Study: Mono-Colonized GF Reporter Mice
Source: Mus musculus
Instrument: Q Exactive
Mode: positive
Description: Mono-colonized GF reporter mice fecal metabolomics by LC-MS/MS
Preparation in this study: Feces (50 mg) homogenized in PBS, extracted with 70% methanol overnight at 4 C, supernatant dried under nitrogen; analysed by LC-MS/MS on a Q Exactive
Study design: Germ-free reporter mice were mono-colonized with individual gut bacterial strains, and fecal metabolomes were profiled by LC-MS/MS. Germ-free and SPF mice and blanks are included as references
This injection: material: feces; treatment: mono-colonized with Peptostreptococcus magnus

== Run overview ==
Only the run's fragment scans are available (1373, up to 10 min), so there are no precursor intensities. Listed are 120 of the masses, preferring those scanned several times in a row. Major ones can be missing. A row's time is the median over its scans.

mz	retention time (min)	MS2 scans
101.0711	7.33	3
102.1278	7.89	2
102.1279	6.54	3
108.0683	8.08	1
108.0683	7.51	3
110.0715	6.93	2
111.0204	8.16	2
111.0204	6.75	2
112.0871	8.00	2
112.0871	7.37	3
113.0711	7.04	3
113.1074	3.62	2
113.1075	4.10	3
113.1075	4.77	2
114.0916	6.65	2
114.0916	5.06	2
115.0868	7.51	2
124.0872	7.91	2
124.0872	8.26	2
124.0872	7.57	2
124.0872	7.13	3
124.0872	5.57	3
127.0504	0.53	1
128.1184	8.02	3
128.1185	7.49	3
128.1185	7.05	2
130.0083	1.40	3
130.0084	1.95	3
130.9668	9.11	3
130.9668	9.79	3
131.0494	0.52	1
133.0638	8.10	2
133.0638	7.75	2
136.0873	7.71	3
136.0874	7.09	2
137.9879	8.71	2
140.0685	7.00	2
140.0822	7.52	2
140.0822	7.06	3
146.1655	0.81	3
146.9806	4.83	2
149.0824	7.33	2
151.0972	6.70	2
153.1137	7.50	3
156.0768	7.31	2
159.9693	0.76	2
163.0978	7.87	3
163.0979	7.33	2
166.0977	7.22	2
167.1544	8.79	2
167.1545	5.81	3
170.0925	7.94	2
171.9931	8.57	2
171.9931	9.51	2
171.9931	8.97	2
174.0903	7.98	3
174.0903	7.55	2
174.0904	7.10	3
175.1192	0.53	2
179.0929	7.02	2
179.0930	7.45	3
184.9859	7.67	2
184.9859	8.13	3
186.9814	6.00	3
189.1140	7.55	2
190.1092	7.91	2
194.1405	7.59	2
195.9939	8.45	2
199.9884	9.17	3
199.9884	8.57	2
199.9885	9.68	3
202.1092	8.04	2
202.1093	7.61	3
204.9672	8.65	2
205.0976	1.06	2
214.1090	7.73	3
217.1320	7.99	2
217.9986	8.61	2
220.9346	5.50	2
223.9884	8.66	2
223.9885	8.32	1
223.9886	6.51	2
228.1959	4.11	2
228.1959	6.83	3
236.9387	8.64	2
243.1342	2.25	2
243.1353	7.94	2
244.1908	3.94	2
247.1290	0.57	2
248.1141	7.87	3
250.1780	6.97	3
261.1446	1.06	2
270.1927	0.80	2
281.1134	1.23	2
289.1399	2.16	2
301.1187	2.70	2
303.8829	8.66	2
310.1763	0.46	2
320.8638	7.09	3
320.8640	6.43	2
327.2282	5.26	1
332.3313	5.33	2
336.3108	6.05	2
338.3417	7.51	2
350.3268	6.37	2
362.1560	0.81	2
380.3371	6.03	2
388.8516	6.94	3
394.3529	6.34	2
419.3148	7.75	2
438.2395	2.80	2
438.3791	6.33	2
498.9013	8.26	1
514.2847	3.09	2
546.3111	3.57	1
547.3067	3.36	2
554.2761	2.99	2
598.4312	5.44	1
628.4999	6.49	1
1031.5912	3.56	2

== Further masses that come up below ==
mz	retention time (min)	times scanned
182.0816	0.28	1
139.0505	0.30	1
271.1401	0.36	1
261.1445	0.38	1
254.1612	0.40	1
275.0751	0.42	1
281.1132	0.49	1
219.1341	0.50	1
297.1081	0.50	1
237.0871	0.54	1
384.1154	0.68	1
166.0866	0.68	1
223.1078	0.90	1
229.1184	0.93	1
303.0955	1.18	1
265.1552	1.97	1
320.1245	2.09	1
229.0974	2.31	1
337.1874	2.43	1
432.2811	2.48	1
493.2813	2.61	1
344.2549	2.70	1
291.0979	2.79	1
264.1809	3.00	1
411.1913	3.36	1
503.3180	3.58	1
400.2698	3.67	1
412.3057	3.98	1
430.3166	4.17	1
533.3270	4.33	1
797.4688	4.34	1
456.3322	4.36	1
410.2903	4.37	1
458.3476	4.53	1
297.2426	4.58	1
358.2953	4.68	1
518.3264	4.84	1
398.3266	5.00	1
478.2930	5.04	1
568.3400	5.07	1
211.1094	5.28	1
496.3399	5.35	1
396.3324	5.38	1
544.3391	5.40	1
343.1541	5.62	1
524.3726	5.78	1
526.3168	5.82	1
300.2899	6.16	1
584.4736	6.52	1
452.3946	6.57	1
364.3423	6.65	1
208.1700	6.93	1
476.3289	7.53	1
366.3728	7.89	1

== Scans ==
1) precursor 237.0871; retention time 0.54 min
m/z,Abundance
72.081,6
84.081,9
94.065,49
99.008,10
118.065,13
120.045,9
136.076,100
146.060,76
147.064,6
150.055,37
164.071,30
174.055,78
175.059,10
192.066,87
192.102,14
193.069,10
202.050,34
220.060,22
Neutral formula C11H12N2O4 ([M+H]+); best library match Formylkynurenine, SMILES NC(CC(=O)c1ccccc1NC=O)C(=O)O. Compound class: Organooxygen compounds.
Annotated peaks:
220.060 = C11H10NO4+ (loss of NH3)
202.050 = C11H8NO3+ (loss of H2O + NH3)
192.066 = C10H10NO3+ (loss of CH3NO)
174.055 = C10H8NO2+ (loss of CH5NO2)
164.071 = C9H10NO2+ (piece *CC(=O)c1ccccc1NC=O)
150.055 = C8H8NO2+ (piece *C(=O)c1ccccc1NC=O)
146.060 = C9H8NO+ (loss of C2H5NO3)
136.076 = C8H10NO+
120.045 = C7H6NO+ (piece *c1ccccc1NC=O)
118.065 = C8H8N+
99.008 = C4H3O3+
94.065 = C6H8N+
84.081 = C5H10N+

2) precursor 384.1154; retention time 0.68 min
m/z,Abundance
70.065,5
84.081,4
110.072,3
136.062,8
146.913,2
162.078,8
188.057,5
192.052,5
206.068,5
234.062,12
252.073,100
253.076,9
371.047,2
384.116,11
[M+H]+ of S-N6-succinyladenosine (C14H17N5O8); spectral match. O=C(O)CC(Nc1ncnc2c1ncn2C1OC(CO)C(O)C1O)C(=O)O. Belongs to Nucleosides, nucleotides, and analogues > Purine nucleosides.
Annotated peaks:
384.116 = precursor
252.073 = C9H10N5O4+ (piece *n1cnc2c(NC(CC(=O)O)C(=O)O)ncnc21)
206.068 = C8H8N5O2+
192.052 = C7H6N5O2+
188.057 = C8H6N5O+
162.078 = C7H8N5+
136.062 = C5H6N5+ protonated adenine

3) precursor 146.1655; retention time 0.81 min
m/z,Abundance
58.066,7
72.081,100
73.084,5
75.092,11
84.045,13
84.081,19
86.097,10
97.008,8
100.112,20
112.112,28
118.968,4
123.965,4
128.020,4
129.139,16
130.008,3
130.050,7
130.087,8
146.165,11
Best structure, with high confidence: spermidine, NCCCCNCCCN (C7H19N3, [M+H]+). Class: Organonitrogen compounds.
Annotated peaks:
146.165 = precursor
129.139 = C7H17N2+ (loss of NH3)
100.112 = C6H14N+ (loss of CH6N2)
86.097 = C5H12N+ (loss of C2H8N2)
75.092 = C3H11N2+ (loss of C4H9N)
72.081 = C4H10N+ (piece *CCCCN)
58.066 = C3H8N+ (loss of C4H12N2)
Structure candidates for C7H19N3 [M+H]+, most likely first:
spermidine, NCCCCNCCCN 93%
none of these 7%

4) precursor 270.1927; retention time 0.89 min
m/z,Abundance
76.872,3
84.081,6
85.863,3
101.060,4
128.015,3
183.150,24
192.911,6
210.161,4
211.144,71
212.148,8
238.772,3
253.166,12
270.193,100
[M+H]+ of C12H23N5O2; a weak lead is cyclo(L-Leu-Arg), CC(C)CC1NC(=O)C(CCCNC(=N)N)NC1=O or something close to it. Class: Carboxylic acids and derivatives.
Annotated peaks:
270.193 = precursor
253.166 = C12H21N4O2+ (loss of NH3)
211.144 = C11H19N2O2+ (loss of CH5N3)
210.161 = C11H20N3O+ (loss of CH4N2O)
183.150 = C10H19N2O+ (loss of C2H5N3O)
101.060 = C5H9O2+
84.081 = C5H10N+
Structure candidates for C12H23N5O2 [M+H]+, most likely first:
cyclo(L-Leu-Arg), CC(C)CC1NC(=O)C(CCCNC(=N)N)NC1=O 36%
CCC(C)C1NC(=O)C(CCCNC(=N)N)NC1=O (in silico) 8%
none of these 56%

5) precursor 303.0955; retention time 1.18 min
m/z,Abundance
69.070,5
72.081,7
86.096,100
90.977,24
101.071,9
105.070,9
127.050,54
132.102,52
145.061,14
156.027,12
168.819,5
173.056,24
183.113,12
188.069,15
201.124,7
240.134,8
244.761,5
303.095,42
[M+Na]+ of C13H16N2O5; a weak lead is Asp-Phe, NC(CC(=O)O)C(=O)NC(Cc1ccccc1)C(=O)O or something close to it. Class: Carboxylic acids and derivatives.
Annotated peaks:
303.095 = precursor
188.069 = C9H11NNaO2+
183.113 = C9H15N2O2+
173.056 = C6H9N2O4+
156.027 = C4H7NNaO4+
145.061 = C5H9N2O3+
127.050 = C5H7N2O2+
105.070 = C8H9+
101.071 = C4H9N2O+
86.096 = C5H12N+
72.081 = C4H10N+
69.070 = C5H9+

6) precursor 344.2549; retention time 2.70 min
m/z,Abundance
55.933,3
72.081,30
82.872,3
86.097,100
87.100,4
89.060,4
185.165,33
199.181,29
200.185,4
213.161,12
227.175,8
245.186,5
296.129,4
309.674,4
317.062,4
[M+H]+ of C17H33N3O4; a weak lead is Val-Leu-Ile, CCC(C)C(NC(=O)C(CC(C)C)NC(=O)C(N)C(C)C)C(=O)O or something close to it. Class: Polypeptides.
Annotated peaks:
245.186 = C12H25N2O3+ (loss of C5H9NO)
227.175 = C12H23N2O2+
213.161 = C11H21N2O2+
199.181 = C11H23N2O+
185.165 = C10H21N2O+
86.097 = C5H12N+
72.081 = C4H10N+

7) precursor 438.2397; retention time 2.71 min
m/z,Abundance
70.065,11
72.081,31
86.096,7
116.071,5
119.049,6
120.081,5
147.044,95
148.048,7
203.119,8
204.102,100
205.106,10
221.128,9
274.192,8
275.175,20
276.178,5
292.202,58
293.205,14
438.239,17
C25H31N3O4, [M+H]+: Dicoumaroyl Spermidine or an isomer (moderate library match). O=C(C=Cc1ccc(O)cc1)NCCCCNCCCNC(=O)C=Cc1ccc(O)cc1. Compound class: Benzenoids > Benzene and substituted derivatives.
Annotated peaks:
438.239 = precursor
292.202 = C16H26N3O2+
275.175 = C16H23N2O2+
274.192 = C16H24N3O+
221.128 = C12H17N2O2+
204.102 = C12H14NO2+
203.119 = C12H15N2O+
147.044 = C9H7O2+
119.049 = C8H7O+
72.081 = C4H10N+

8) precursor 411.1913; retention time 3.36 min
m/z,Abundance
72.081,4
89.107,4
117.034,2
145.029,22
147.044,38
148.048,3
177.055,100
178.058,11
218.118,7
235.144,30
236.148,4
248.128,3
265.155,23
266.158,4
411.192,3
[M+H]+ of C23H26N2O5, probably COc1cc(C=CC(=O)NCCCCNC(=O)C=Cc2ccc(O)cc2)ccc1O. Class: Cinnamic acids and derivatives.
Annotated peaks:
411.192 = precursor
265.155 = C14H21N2O3+
235.144 = C13H19N2O2+ (piece *NCCCCNC(=O)C=Cc1ccc(O)cc1)
218.118 = C13H16NO2+ (piece *CCCCNC(=O)C=Cc1ccc(O)cc1)
177.055 = C10H9O3+ feruloyl acylium
147.044 = C9H7O2+ coumaroyl acylium
145.029 = C9H5O2+
Structure candidates for C23H26N2O5 [M+H]+, most likely first:
COc1cc(C=CC(=O)NCCCCNC(=O)C=Cc2ccc(O)cc2)ccc1O 72%
Coumaroyl feruloylputrescine, COc1cc(C=CC(=O)N(CCCCN)C(=O)C=Cc2ccc(O)cc2)ccc1O 4%
none of these 24%

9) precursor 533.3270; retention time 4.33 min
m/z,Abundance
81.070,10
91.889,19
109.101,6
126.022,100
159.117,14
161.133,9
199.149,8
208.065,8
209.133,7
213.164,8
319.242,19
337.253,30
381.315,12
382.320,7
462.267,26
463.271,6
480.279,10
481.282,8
[M+NH4]+ of C26H45NO7S; a weak lead is Taurocholic acid, CC(CCC(=O)NCCS(=O)(=O)O)C1CCC2C3C(O)CC4CC(O)CCC4(C)C3CC(O)C12C or something close to it. Class: Steroids and steroid derivatives.
Annotated peaks:
480.279 = C26H42NO5S+ (loss of 2 H2O + NH3)
462.267 = C26H40NO4S+
213.164 = C16H21+
209.133 = C16H17+
208.065 = C7H14NO4S+
199.149 = C15H19+
161.133 = C12H17+
159.117 = C12H15+
126.022 = C2H8NO3S+
109.101 = C8H13+
81.070 = C6H9+

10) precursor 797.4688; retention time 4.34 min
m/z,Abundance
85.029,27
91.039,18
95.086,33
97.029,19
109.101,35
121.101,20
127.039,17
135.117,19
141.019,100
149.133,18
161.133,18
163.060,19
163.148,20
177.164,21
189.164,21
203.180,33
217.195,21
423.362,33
[M+H]+ of C42H68O14; a weak lead is Soyasaponin III, CC1(C)CC(O)C2(C)CCC3(C)C(=CCC4C5(C)CCC(OC6OC(C(=O)O)C(O)C(O)C6OC6OC(CO)C(O)C(O)C6O)C(C)(CO)C5CCC43C)C2C1 or something close to it.
Annotated peaks:
423.362 = C30H47O+
217.195 = C16H25+
203.180 = C15H23+
189.164 = C14H21+
177.164 = C13H21+
163.148 = C12H19+
163.060 = C6H11O5+
161.133 = C12H17+
149.133 = C11H17+
141.019 = C6H5O4+
135.117 = C10H15+
127.039 = C6H7O3+
121.101 = C9H13+
109.101 = C8H13+
97.029 = C5H5O2+
95.086 = C7H11+
91.039 = C3H7O3+
85.029 = C4H5O2+
Structure candidates for C42H68O14 [M+H]+, most likely first:
Soyasaponin III, CC1(C)CC(O)C2(C)CCC3(C)C(=CCC4C5(C)CCC(OC6OC(C(=O)O)C(O)C(O)C6OC6OC(CO)C(O)C(O)C6O)C(C)(CO)C5CCC43C)C2C1 29%
none of these 71%

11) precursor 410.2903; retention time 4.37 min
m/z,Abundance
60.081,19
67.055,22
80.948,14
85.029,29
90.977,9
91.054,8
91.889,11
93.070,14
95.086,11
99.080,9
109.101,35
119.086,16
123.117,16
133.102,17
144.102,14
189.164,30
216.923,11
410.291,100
[M+H]+ of CAR 16:3;O, C23H39NO5 (rule-based lipid annotation).
Annotated peaks:
410.291 = precursor
189.164 = C14H21+
144.102 = C7H14NO2+
133.102 = C10H13+
123.117 = C9H15+
119.086 = C9H11+
109.101 = C8H13+
99.080 = C6H11O+
95.086 = C7H11+
93.070 = C7H9+
91.054 = C7H7+
85.029 = C4H5O2+
67.055 = C5H7+
60.081 = C3H10N+

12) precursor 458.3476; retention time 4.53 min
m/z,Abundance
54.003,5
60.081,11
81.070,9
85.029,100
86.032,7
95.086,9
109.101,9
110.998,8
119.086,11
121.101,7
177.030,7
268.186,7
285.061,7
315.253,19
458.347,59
acylcarnitine; CAR 18:1;O2; C25H47NO6; [M+H]+.
Annotated peaks:
458.347 = precursor
315.253 = C18H35O4+
121.101 = C9H13+
119.086 = C9H11+
109.101 = C8H13+
95.086 = C7H11+
85.029 = C4H5O2+
81.070 = C6H9+
60.081 = C3H10N+

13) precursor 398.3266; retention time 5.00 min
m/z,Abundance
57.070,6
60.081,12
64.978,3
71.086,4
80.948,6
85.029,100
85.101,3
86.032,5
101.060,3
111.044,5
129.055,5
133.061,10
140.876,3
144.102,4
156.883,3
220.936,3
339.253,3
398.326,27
[M+H]+ of CAR 16:1, C23H43NO4 (rule-based lipid annotation).
Annotated peaks:
398.326 = precursor
129.055 = C6H9O3+
111.044 = C6H7O2+
85.029 = C4H5O2+
71.086 = C5H11+
60.081 = C3H10N+
57.070 = C4H9+

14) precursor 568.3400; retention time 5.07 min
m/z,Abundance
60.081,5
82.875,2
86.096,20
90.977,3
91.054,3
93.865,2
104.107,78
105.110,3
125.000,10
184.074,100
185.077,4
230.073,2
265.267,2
LPC 22:6, C30H50NO7P, [M+H]+; lysophosphatidylcholine by its class-specific fragments. The chain is known only by its carbons and double bonds.
Annotated peaks:
184.074 = C5H15NO4P+
125.000 = C2H6O4P+
104.107 = C5H14NO+
86.096 = C5H12N+
60.081 = C3H10N+

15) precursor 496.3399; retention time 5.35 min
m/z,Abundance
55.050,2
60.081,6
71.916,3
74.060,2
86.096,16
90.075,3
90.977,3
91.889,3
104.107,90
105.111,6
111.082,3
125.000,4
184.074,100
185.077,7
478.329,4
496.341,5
Fragments are those of a lysophosphatidylcholine. Mass fits LPC 16:0, C24H50NO7P, as [M+H]+.
Annotated peaks:
496.341 = precursor
184.074 = C5H15NO4P+
125.000 = C2H6O4P+
104.107 = C5H14NO+
86.096 = C5H12N+
60.081 = C3H10N+

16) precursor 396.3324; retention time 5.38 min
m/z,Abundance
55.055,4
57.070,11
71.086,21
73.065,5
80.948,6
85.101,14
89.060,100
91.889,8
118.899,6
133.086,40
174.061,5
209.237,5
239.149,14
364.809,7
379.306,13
[M+NH4]+ of C20H42O6; a weak lead is 2-[2-[2-[2-(2-decoxyethoxy)ethoxy]ethoxy]ethoxy]ethanol, CCCCCCCCCCOCCOCCOCCOCCOCCO or something close to it. Class: Organooxygen compounds.
Annotated peaks:
379.306 = C20H43O6+ (loss of NH3)
239.149 = C10H23O6+
133.086 = C6H13O3+
89.060 = C4H9O2+
85.101 = C6H13+
73.065 = C4H9O+
71.086 = C5H11+
57.070 = C4H9+

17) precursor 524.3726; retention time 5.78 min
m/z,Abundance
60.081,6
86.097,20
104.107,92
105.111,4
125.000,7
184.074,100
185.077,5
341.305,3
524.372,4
[M+H]+ of LPC 18:0, C26H54NO7P (rule-based lipid annotation).
Annotated peaks:
524.372 = precursor
184.074 = C5H15NO4P+
125.000 = C2H6O4P+
104.107 = C5H14NO+
86.097 = C5H12N+
60.081 = C3H10N+

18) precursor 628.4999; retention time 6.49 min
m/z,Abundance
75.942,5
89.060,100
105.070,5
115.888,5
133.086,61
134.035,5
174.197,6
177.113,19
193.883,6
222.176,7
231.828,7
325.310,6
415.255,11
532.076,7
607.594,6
[M+NH4]+ of C32H66O10; a weak lead is CCCCCCCCCCCCCCOCCOCCOCCOCCOCCOCCOCCOCCOCCO or something close to it. Class: Organooxygen compounds.
Annotated peaks:
415.255 = C18H39O10+
325.310 = C21H41O2+
177.113 = C8H17O4+
133.086 = C6H13O3+
105.070 = C8H9+
89.060 = C4H9O2+

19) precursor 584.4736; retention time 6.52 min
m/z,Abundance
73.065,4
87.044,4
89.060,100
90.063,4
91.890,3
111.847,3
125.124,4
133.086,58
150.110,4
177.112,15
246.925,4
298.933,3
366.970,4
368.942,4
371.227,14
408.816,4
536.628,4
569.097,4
[M+NH4]+ of C30H62O9; a weak lead is CCCCCCCCCCCCCCOCCOCCOCCOCCOCCOCCOCCOCCO or something close to it. Class: Organooxygen compounds.
Annotated peaks:
371.227 = C16H35O9+
177.112 = C8H17O4+
133.086 = C6H13O3+
89.060 = C4H9O2+
87.044 = C4H7O2+

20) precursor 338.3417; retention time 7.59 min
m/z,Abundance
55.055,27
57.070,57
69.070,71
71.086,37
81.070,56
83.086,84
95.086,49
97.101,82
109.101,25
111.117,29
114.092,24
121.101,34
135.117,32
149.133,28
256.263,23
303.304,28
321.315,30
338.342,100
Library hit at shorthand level: FA 22:1 amide | C22H43NO | [M+H]+. Compound class: fatty acid amide.
Annotated peaks:
338.342 = precursor
321.315 = C22H41O+ (loss of NH3)
303.304 = C22H39+ (loss of H2O + NH3)
149.133 = C11H17+
135.117 = C10H15+
121.101 = C9H13+
114.092 = C6H12NO+
111.117 = C8H15+
109.101 = C8H13+
97.101 = C7H13+
95.086 = C7H11+
83.086 = C6H11+
81.070 = C6H9+
71.086 = C5H11+
69.070 = C5H9+
57.070 = C4H9+
55.055 = C4H7+

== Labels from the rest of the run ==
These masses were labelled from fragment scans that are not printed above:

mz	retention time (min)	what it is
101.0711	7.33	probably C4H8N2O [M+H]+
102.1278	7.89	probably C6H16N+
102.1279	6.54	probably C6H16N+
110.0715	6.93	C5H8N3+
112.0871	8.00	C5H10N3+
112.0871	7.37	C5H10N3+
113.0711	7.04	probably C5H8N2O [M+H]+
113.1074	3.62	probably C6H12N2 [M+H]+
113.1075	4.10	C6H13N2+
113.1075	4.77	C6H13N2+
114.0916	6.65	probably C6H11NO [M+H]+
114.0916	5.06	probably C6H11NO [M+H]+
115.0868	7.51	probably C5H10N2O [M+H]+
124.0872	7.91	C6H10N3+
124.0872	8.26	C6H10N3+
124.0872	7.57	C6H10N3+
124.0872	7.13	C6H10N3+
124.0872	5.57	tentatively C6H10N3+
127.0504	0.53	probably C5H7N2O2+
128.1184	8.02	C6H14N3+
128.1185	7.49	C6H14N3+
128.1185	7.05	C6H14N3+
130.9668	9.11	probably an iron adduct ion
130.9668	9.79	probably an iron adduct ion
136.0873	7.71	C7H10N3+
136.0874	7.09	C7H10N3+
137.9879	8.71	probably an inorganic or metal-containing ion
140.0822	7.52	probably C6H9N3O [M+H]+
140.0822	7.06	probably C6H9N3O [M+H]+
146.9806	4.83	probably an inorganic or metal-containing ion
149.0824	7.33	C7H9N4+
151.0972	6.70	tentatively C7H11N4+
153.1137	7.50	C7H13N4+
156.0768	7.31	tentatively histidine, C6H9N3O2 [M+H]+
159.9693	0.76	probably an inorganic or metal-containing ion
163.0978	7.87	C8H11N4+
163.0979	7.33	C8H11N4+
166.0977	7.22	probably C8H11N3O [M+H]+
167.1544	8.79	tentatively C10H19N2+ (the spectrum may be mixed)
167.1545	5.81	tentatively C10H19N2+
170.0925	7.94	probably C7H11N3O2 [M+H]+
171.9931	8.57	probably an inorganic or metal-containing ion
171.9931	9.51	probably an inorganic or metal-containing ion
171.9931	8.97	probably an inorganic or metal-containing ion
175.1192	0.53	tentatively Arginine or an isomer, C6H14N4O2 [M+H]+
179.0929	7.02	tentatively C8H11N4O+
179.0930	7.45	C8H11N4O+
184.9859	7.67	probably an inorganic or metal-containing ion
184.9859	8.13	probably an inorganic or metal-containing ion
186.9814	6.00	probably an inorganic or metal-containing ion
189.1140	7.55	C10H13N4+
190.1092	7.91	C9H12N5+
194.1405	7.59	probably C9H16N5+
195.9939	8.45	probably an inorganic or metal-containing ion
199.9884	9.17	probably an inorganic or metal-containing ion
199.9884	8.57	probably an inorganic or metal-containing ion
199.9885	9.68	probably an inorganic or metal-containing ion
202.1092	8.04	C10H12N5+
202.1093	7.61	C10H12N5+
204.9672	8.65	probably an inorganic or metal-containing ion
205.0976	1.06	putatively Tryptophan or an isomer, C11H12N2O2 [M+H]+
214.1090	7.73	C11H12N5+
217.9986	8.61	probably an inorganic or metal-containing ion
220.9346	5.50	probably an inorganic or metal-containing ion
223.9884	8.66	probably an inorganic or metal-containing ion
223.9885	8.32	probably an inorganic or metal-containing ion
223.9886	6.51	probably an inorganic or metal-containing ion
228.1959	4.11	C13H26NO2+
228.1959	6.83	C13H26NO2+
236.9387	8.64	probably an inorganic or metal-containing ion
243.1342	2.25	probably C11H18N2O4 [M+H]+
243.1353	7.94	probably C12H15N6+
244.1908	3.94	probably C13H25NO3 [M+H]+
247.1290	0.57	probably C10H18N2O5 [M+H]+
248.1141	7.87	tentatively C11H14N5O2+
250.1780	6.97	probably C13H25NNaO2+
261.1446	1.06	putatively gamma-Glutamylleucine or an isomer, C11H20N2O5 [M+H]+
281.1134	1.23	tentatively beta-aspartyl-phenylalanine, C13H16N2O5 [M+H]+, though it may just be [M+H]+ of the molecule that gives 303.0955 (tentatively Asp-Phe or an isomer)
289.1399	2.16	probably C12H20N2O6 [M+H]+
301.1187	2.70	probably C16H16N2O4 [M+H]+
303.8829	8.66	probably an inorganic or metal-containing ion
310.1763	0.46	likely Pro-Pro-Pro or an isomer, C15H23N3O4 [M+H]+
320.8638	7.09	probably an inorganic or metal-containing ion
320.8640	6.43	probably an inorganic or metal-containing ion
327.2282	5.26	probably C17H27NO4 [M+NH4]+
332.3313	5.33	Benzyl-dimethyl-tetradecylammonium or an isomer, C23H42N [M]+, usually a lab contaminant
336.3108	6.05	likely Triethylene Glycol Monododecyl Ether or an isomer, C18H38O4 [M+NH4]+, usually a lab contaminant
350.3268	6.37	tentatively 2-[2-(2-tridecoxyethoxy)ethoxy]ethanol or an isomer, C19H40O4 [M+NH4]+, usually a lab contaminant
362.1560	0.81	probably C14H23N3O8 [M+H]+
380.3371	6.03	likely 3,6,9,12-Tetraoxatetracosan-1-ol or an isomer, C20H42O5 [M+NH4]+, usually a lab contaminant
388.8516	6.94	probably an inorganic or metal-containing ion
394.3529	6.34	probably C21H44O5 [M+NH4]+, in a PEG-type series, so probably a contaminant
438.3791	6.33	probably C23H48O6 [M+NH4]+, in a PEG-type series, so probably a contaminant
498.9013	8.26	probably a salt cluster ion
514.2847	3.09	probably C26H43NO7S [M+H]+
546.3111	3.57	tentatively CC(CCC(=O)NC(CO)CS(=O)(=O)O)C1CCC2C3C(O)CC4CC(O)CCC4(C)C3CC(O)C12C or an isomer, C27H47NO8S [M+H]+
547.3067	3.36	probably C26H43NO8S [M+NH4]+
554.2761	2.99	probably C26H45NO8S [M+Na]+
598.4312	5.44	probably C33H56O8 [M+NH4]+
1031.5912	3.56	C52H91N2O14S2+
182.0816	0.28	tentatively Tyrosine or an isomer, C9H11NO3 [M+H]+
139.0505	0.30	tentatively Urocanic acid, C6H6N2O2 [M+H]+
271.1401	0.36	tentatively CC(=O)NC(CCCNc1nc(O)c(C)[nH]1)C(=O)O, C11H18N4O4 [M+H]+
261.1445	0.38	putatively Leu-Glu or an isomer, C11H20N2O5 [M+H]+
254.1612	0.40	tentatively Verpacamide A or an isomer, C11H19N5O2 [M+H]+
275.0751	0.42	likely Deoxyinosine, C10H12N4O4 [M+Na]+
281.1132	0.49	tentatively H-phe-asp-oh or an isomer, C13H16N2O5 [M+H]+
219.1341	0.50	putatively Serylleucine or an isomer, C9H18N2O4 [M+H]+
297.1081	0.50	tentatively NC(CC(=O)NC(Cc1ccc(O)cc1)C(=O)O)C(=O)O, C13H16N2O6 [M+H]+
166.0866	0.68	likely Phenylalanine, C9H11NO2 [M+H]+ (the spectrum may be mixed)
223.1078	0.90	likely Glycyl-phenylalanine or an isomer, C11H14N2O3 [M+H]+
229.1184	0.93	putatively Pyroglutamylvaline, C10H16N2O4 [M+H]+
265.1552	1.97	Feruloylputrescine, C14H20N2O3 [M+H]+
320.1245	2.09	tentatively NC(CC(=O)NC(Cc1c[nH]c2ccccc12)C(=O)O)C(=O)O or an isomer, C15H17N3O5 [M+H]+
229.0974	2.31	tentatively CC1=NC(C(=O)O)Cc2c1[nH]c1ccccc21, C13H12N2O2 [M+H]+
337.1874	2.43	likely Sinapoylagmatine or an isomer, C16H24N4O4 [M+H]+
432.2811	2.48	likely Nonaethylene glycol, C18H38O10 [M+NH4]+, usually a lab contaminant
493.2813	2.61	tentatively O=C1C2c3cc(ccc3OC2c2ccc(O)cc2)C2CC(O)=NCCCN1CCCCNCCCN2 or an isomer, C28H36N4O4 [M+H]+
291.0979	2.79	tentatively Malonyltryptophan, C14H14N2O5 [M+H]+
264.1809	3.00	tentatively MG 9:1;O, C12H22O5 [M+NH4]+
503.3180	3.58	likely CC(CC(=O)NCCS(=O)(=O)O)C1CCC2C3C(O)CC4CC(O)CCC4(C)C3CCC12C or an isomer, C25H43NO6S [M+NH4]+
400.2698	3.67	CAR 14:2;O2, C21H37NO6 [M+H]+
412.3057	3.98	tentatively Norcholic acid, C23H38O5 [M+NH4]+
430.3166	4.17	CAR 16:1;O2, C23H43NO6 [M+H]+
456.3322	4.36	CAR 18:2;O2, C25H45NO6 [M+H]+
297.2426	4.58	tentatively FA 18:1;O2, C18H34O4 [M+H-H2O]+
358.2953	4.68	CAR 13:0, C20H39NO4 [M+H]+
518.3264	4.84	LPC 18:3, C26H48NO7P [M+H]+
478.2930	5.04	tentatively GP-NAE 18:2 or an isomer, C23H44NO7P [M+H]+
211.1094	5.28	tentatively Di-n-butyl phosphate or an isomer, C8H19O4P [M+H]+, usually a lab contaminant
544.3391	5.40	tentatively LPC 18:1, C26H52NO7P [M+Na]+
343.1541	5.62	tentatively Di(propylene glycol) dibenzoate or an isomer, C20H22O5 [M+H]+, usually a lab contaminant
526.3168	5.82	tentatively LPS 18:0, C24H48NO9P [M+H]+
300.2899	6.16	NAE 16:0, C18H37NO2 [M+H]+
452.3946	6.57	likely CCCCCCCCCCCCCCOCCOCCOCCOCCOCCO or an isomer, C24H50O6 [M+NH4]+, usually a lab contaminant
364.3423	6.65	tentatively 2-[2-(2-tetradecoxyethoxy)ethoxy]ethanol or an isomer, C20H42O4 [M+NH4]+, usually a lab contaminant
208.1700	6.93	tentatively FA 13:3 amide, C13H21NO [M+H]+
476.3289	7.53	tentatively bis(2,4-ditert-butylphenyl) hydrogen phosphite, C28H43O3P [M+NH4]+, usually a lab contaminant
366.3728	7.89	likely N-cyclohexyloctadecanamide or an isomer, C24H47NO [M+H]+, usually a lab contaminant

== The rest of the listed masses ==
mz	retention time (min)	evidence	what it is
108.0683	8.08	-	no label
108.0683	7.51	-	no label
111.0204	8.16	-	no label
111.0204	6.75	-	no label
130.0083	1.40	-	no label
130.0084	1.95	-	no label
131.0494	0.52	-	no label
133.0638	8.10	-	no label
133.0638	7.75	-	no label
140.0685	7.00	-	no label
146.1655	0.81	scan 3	spermidine, C7H19N3 [M+H]+
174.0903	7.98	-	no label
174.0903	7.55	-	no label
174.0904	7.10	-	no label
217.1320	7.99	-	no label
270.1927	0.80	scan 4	tentatively cyclo(L-Leu-Arg) or an isomer, C12H23N5O2 [M+H]+
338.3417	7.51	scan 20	putatively FA 22:1 amide, C22H43NO [M+H]+, usually a lab contaminant
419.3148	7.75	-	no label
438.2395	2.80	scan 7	tentatively Dicoumaroyl Spermidine or an isomer, C25H31N3O4 [M+H]+
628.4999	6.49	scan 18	tentatively CCCCCCCCCCCCCCOCCOCCOCCOCCOCCOCCOCCOCCOCCO or an isomer, C32H66O10 [M+NH4]+, usually a lab contaminant
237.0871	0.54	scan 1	putatively Formylkynurenine, C11H12N2O4 [M+H]+
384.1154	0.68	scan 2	putatively S-N6-succinyladenosine, C14H17N5O8 [M+H]+
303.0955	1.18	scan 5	tentatively Asp-Phe or an isomer, C13H16N2O5 [M+Na]+
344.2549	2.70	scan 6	tentatively Val-Leu-Ile or an isomer, C17H33N3O4 [M+H]+
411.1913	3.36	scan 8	likely COc1cc(C=CC(=O)NCCCCNC(=O)C=Cc2ccc(O)cc2)ccc1O, C23H26N2O5 [M+H]+
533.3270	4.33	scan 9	tentatively Taurocholic acid or an isomer, C26H45NO7S [M+NH4]+
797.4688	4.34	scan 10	tentatively Soyasaponin III or an isomer, C42H68O14 [M+H]+
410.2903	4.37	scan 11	CAR 16:3;O, C23H39NO5 [M+H]+
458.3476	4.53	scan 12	CAR 18:1;O2, C25H47NO6 [M+H]+
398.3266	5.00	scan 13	CAR 16:1, C23H43NO4 [M+H]+
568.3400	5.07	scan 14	LPC 22:6, C30H50NO7P [M+H]+
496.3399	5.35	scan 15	LPC 16:0, C24H50NO7P [M+H]+
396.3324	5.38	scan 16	tentatively 2-[2-[2-[2-(2-decoxyethoxy)ethoxy]ethoxy]ethoxy]ethanol or an isomer, C20H42O6 [M+NH4]+, usually a lab contaminant
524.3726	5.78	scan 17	LPC 18:0, C26H54NO7P [M+H]+
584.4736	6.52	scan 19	tentatively CCCCCCCCCCCCCCOCCOCCOCCOCCOCCOCCOCCOCCO or an isomer, C30H62O9 [M+NH4]+, usually a lab contaminant

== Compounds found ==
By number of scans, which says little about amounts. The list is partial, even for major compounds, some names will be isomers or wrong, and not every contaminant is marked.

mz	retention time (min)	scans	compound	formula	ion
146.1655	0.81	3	spermidine	C7H19N3	[M+H]+
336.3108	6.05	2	likely Triethylene Glycol Monododecyl Ether or an isomer, usually a lab contaminant	C18H38O4	[M+NH4]+
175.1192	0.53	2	tentatively Arginine or an isomer	C6H14N4O2	[M+H]+
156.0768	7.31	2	tentatively histidine	C6H9N3O2	[M+H]+
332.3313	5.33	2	Benzyl-dimethyl-tetradecylammonium or an isomer, usually a lab contaminant	C23H42N	[M]+
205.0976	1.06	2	putatively Tryptophan or an isomer	C11H12N2O2	[M+H]+
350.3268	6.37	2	tentatively 2-[2-(2-tridecoxyethoxy)ethoxy]ethanol or an isomer, usually a lab contaminant	C19H40O4	[M+NH4]+
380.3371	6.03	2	likely 3,6,9,12-Tetraoxatetracosan-1-ol or an isomer, usually a lab contaminant	C20H42O5	[M+NH4]+
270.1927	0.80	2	tentatively cyclo(L-Leu-Arg) or an isomer	C12H23N5O2	[M+H]+
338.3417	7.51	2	putatively FA 22:1 amide, usually a lab contaminant	C22H43NO	[M+H]+
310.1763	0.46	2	likely Pro-Pro-Pro or an isomer	C15H23N3O4	[M+H]+
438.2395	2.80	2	tentatively Dicoumaroyl Spermidine or an isomer	C25H31N3O4	[M+H]+
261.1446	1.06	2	putatively gamma-Glutamylleucine or an isomer	C11H20N2O5	[M+H]+
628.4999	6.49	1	tentatively CCCCCCCCCCCCCCOCCOCCOCCOCCOCCOCCOCCOCCOCCO or an isomer, usually a lab contaminant	C32H66O10	[M+NH4]+
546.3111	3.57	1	tentatively CC(CCC(=O)NC(CO)CS(=O)(=O)O)C1CCC2C3C(O)CC4CC(O)CCC4(C)C3CC(O)C12C or an isomer	C27H47NO8S	[M+H]+
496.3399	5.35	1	LPC 16:0	C24H50NO7P	[M+H]+
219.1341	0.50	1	putatively Serylleucine or an isomer	C9H18N2O4	[M+H]+
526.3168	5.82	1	tentatively LPS 18:0	C24H48NO9P	[M+H]+
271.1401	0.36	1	tentatively CC(=O)NC(CCCNc1nc(O)c(C)[nH]1)C(=O)O	C11H18N4O4	[M+H]+
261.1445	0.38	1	putatively Leu-Glu or an isomer	C11H20N2O5	[M+H]+
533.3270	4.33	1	tentatively Taurocholic acid or an isomer	C26H45NO7S	[M+NH4]+
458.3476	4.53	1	CAR 18:1;O2	C25H47NO6	[M+H]+
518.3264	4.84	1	LPC 18:3	C26H48NO7P	[M+H]+
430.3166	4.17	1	CAR 16:1;O2	C23H43NO6	[M+H]+
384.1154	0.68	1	putatively S-N6-succinyladenosine	C14H17N5O8	[M+H]+
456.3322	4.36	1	CAR 18:2;O2	C25H45NO6	[M+H]+
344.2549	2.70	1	tentatively Val-Leu-Ile or an isomer	C17H33N3O4	[M+H]+
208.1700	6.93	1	tentatively FA 13:3 amide	C13H21NO	[M+H]+
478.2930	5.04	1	tentatively GP-NAE 18:2 or an isomer	C23H44NO7P	[M+H]+
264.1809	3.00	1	tentatively MG 9:1;O	C12H22O5	[M+NH4]+
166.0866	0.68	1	likely Phenylalanine (the spectrum may be mixed)	C9H11NO2	[M+H]+
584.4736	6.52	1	tentatively CCCCCCCCCCCCCCOCCOCCOCCOCCOCCOCCOCCOCCO or an isomer, usually a lab contaminant	C30H62O9	[M+NH4]+
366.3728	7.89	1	likely N-cyclohexyloctadecanamide or an isomer, usually a lab contaminant	C24H47NO	[M+H]+
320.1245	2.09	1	tentatively NC(CC(=O)NC(Cc1c[nH]c2ccccc12)C(=O)O)C(=O)O or an isomer	C15H17N3O5	[M+H]+
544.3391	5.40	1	tentatively LPC 18:1	C26H52NO7P	[M+Na]+
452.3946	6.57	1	likely CCCCCCCCCCCCCCOCCOCCOCCOCCOCCO or an isomer, usually a lab contaminant	C24H50O6	[M+NH4]+
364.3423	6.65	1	tentatively 2-[2-(2-tetradecoxyethoxy)ethoxy]ethanol or an isomer, usually a lab contaminant	C20H42O4	[M+NH4]+
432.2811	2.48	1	likely Nonaethylene glycol, usually a lab contaminant	C18H38O10	[M+NH4]+
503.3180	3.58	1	likely CC(CC(=O)NCCS(=O)(=O)O)C1CCC2C3C(O)CC4CC(O)CCC4(C)C3CCC12C or an isomer	C25H43NO6S	[M+NH4]+
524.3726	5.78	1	LPC 18:0	C26H54NO7P	[M+H]+
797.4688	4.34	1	tentatively Soyasaponin III or an isomer	C42H68O14	[M+H]+
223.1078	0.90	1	likely Glycyl-phenylalanine or an isomer	C11H14N2O3	[M+H]+
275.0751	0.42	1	likely Deoxyinosine	C10H12N4O4	[M+Na]+
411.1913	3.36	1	likely COc1cc(C=CC(=O)NCCCCNC(=O)C=Cc2ccc(O)cc2)ccc1O	C23H26N2O5	[M+H]+
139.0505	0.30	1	tentatively Urocanic acid	C6H6N2O2	[M+H]+
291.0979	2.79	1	tentatively Malonyltryptophan	C14H14N2O5	[M+H]+
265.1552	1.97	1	Feruloylputrescine	C14H20N2O3	[M+H]+
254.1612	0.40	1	tentatively Verpacamide A or an isomer	C11H19N5O2	[M+H]+
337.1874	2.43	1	likely Sinapoylagmatine or an isomer	C16H24N4O4	[M+H]+
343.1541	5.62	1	tentatively Di(propylene glycol) dibenzoate or an isomer, usually a lab contaminant	C20H22O5	[M+H]+
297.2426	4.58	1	tentatively FA 18:1;O2	C18H34O4	[M+H-H2O]+
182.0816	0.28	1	tentatively Tyrosine or an isomer	C9H11NO3	[M+H]+
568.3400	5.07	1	LPC 22:6	C30H50NO7P	[M+H]+
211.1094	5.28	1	tentatively Di-n-butyl phosphate or an isomer, usually a lab contaminant	C8H19O4P	[M+H]+
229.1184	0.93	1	putatively Pyroglutamylvaline	C10H16N2O4	[M+H]+
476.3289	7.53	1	tentatively bis(2,4-ditert-butylphenyl) hydrogen phosphite, usually a lab contaminant	C28H43O3P	[M+NH4]+
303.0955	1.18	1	tentatively Asp-Phe or an isomer	C13H16N2O5	[M+Na]+
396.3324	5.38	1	tentatively 2-[2-[2-[2-(2-decoxyethoxy)ethoxy]ethoxy]ethoxy]ethanol or an isomer, usually a lab contaminant	C20H42O6	[M+NH4]+
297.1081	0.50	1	tentatively NC(CC(=O)NC(Cc1ccc(O)cc1)C(=O)O)C(=O)O	C13H16N2O6	[M+H]+
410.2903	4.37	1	CAR 16:3;O	C23H39NO5	[M+H]+
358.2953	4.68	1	CAR 13:0	C20H39NO4	[M+H]+
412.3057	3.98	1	tentatively Norcholic acid	C23H38O5	[M+NH4]+
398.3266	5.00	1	CAR 16:1	C23H43NO4	[M+H]+
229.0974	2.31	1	tentatively CC1=NC(C(=O)O)Cc2c1[nH]c1ccccc21	C13H12N2O2	[M+H]+
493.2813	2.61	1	tentatively O=C1C2c3cc(ccc3OC2c2ccc(O)cc2)C2CC(O)=NCCCN1CCCCNCCCN2 or an isomer	C28H36N4O4	[M+H]+
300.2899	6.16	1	NAE 16:0	C18H37NO2	[M+H]+
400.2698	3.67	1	CAR 14:2;O2	C21H37NO6	[M+H]+
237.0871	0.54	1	putatively Formylkynurenine	C11H12N2O4	[M+H]+
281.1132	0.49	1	tentatively H-phe-asp-oh or an isomer	C13H16N2O5	[M+H]+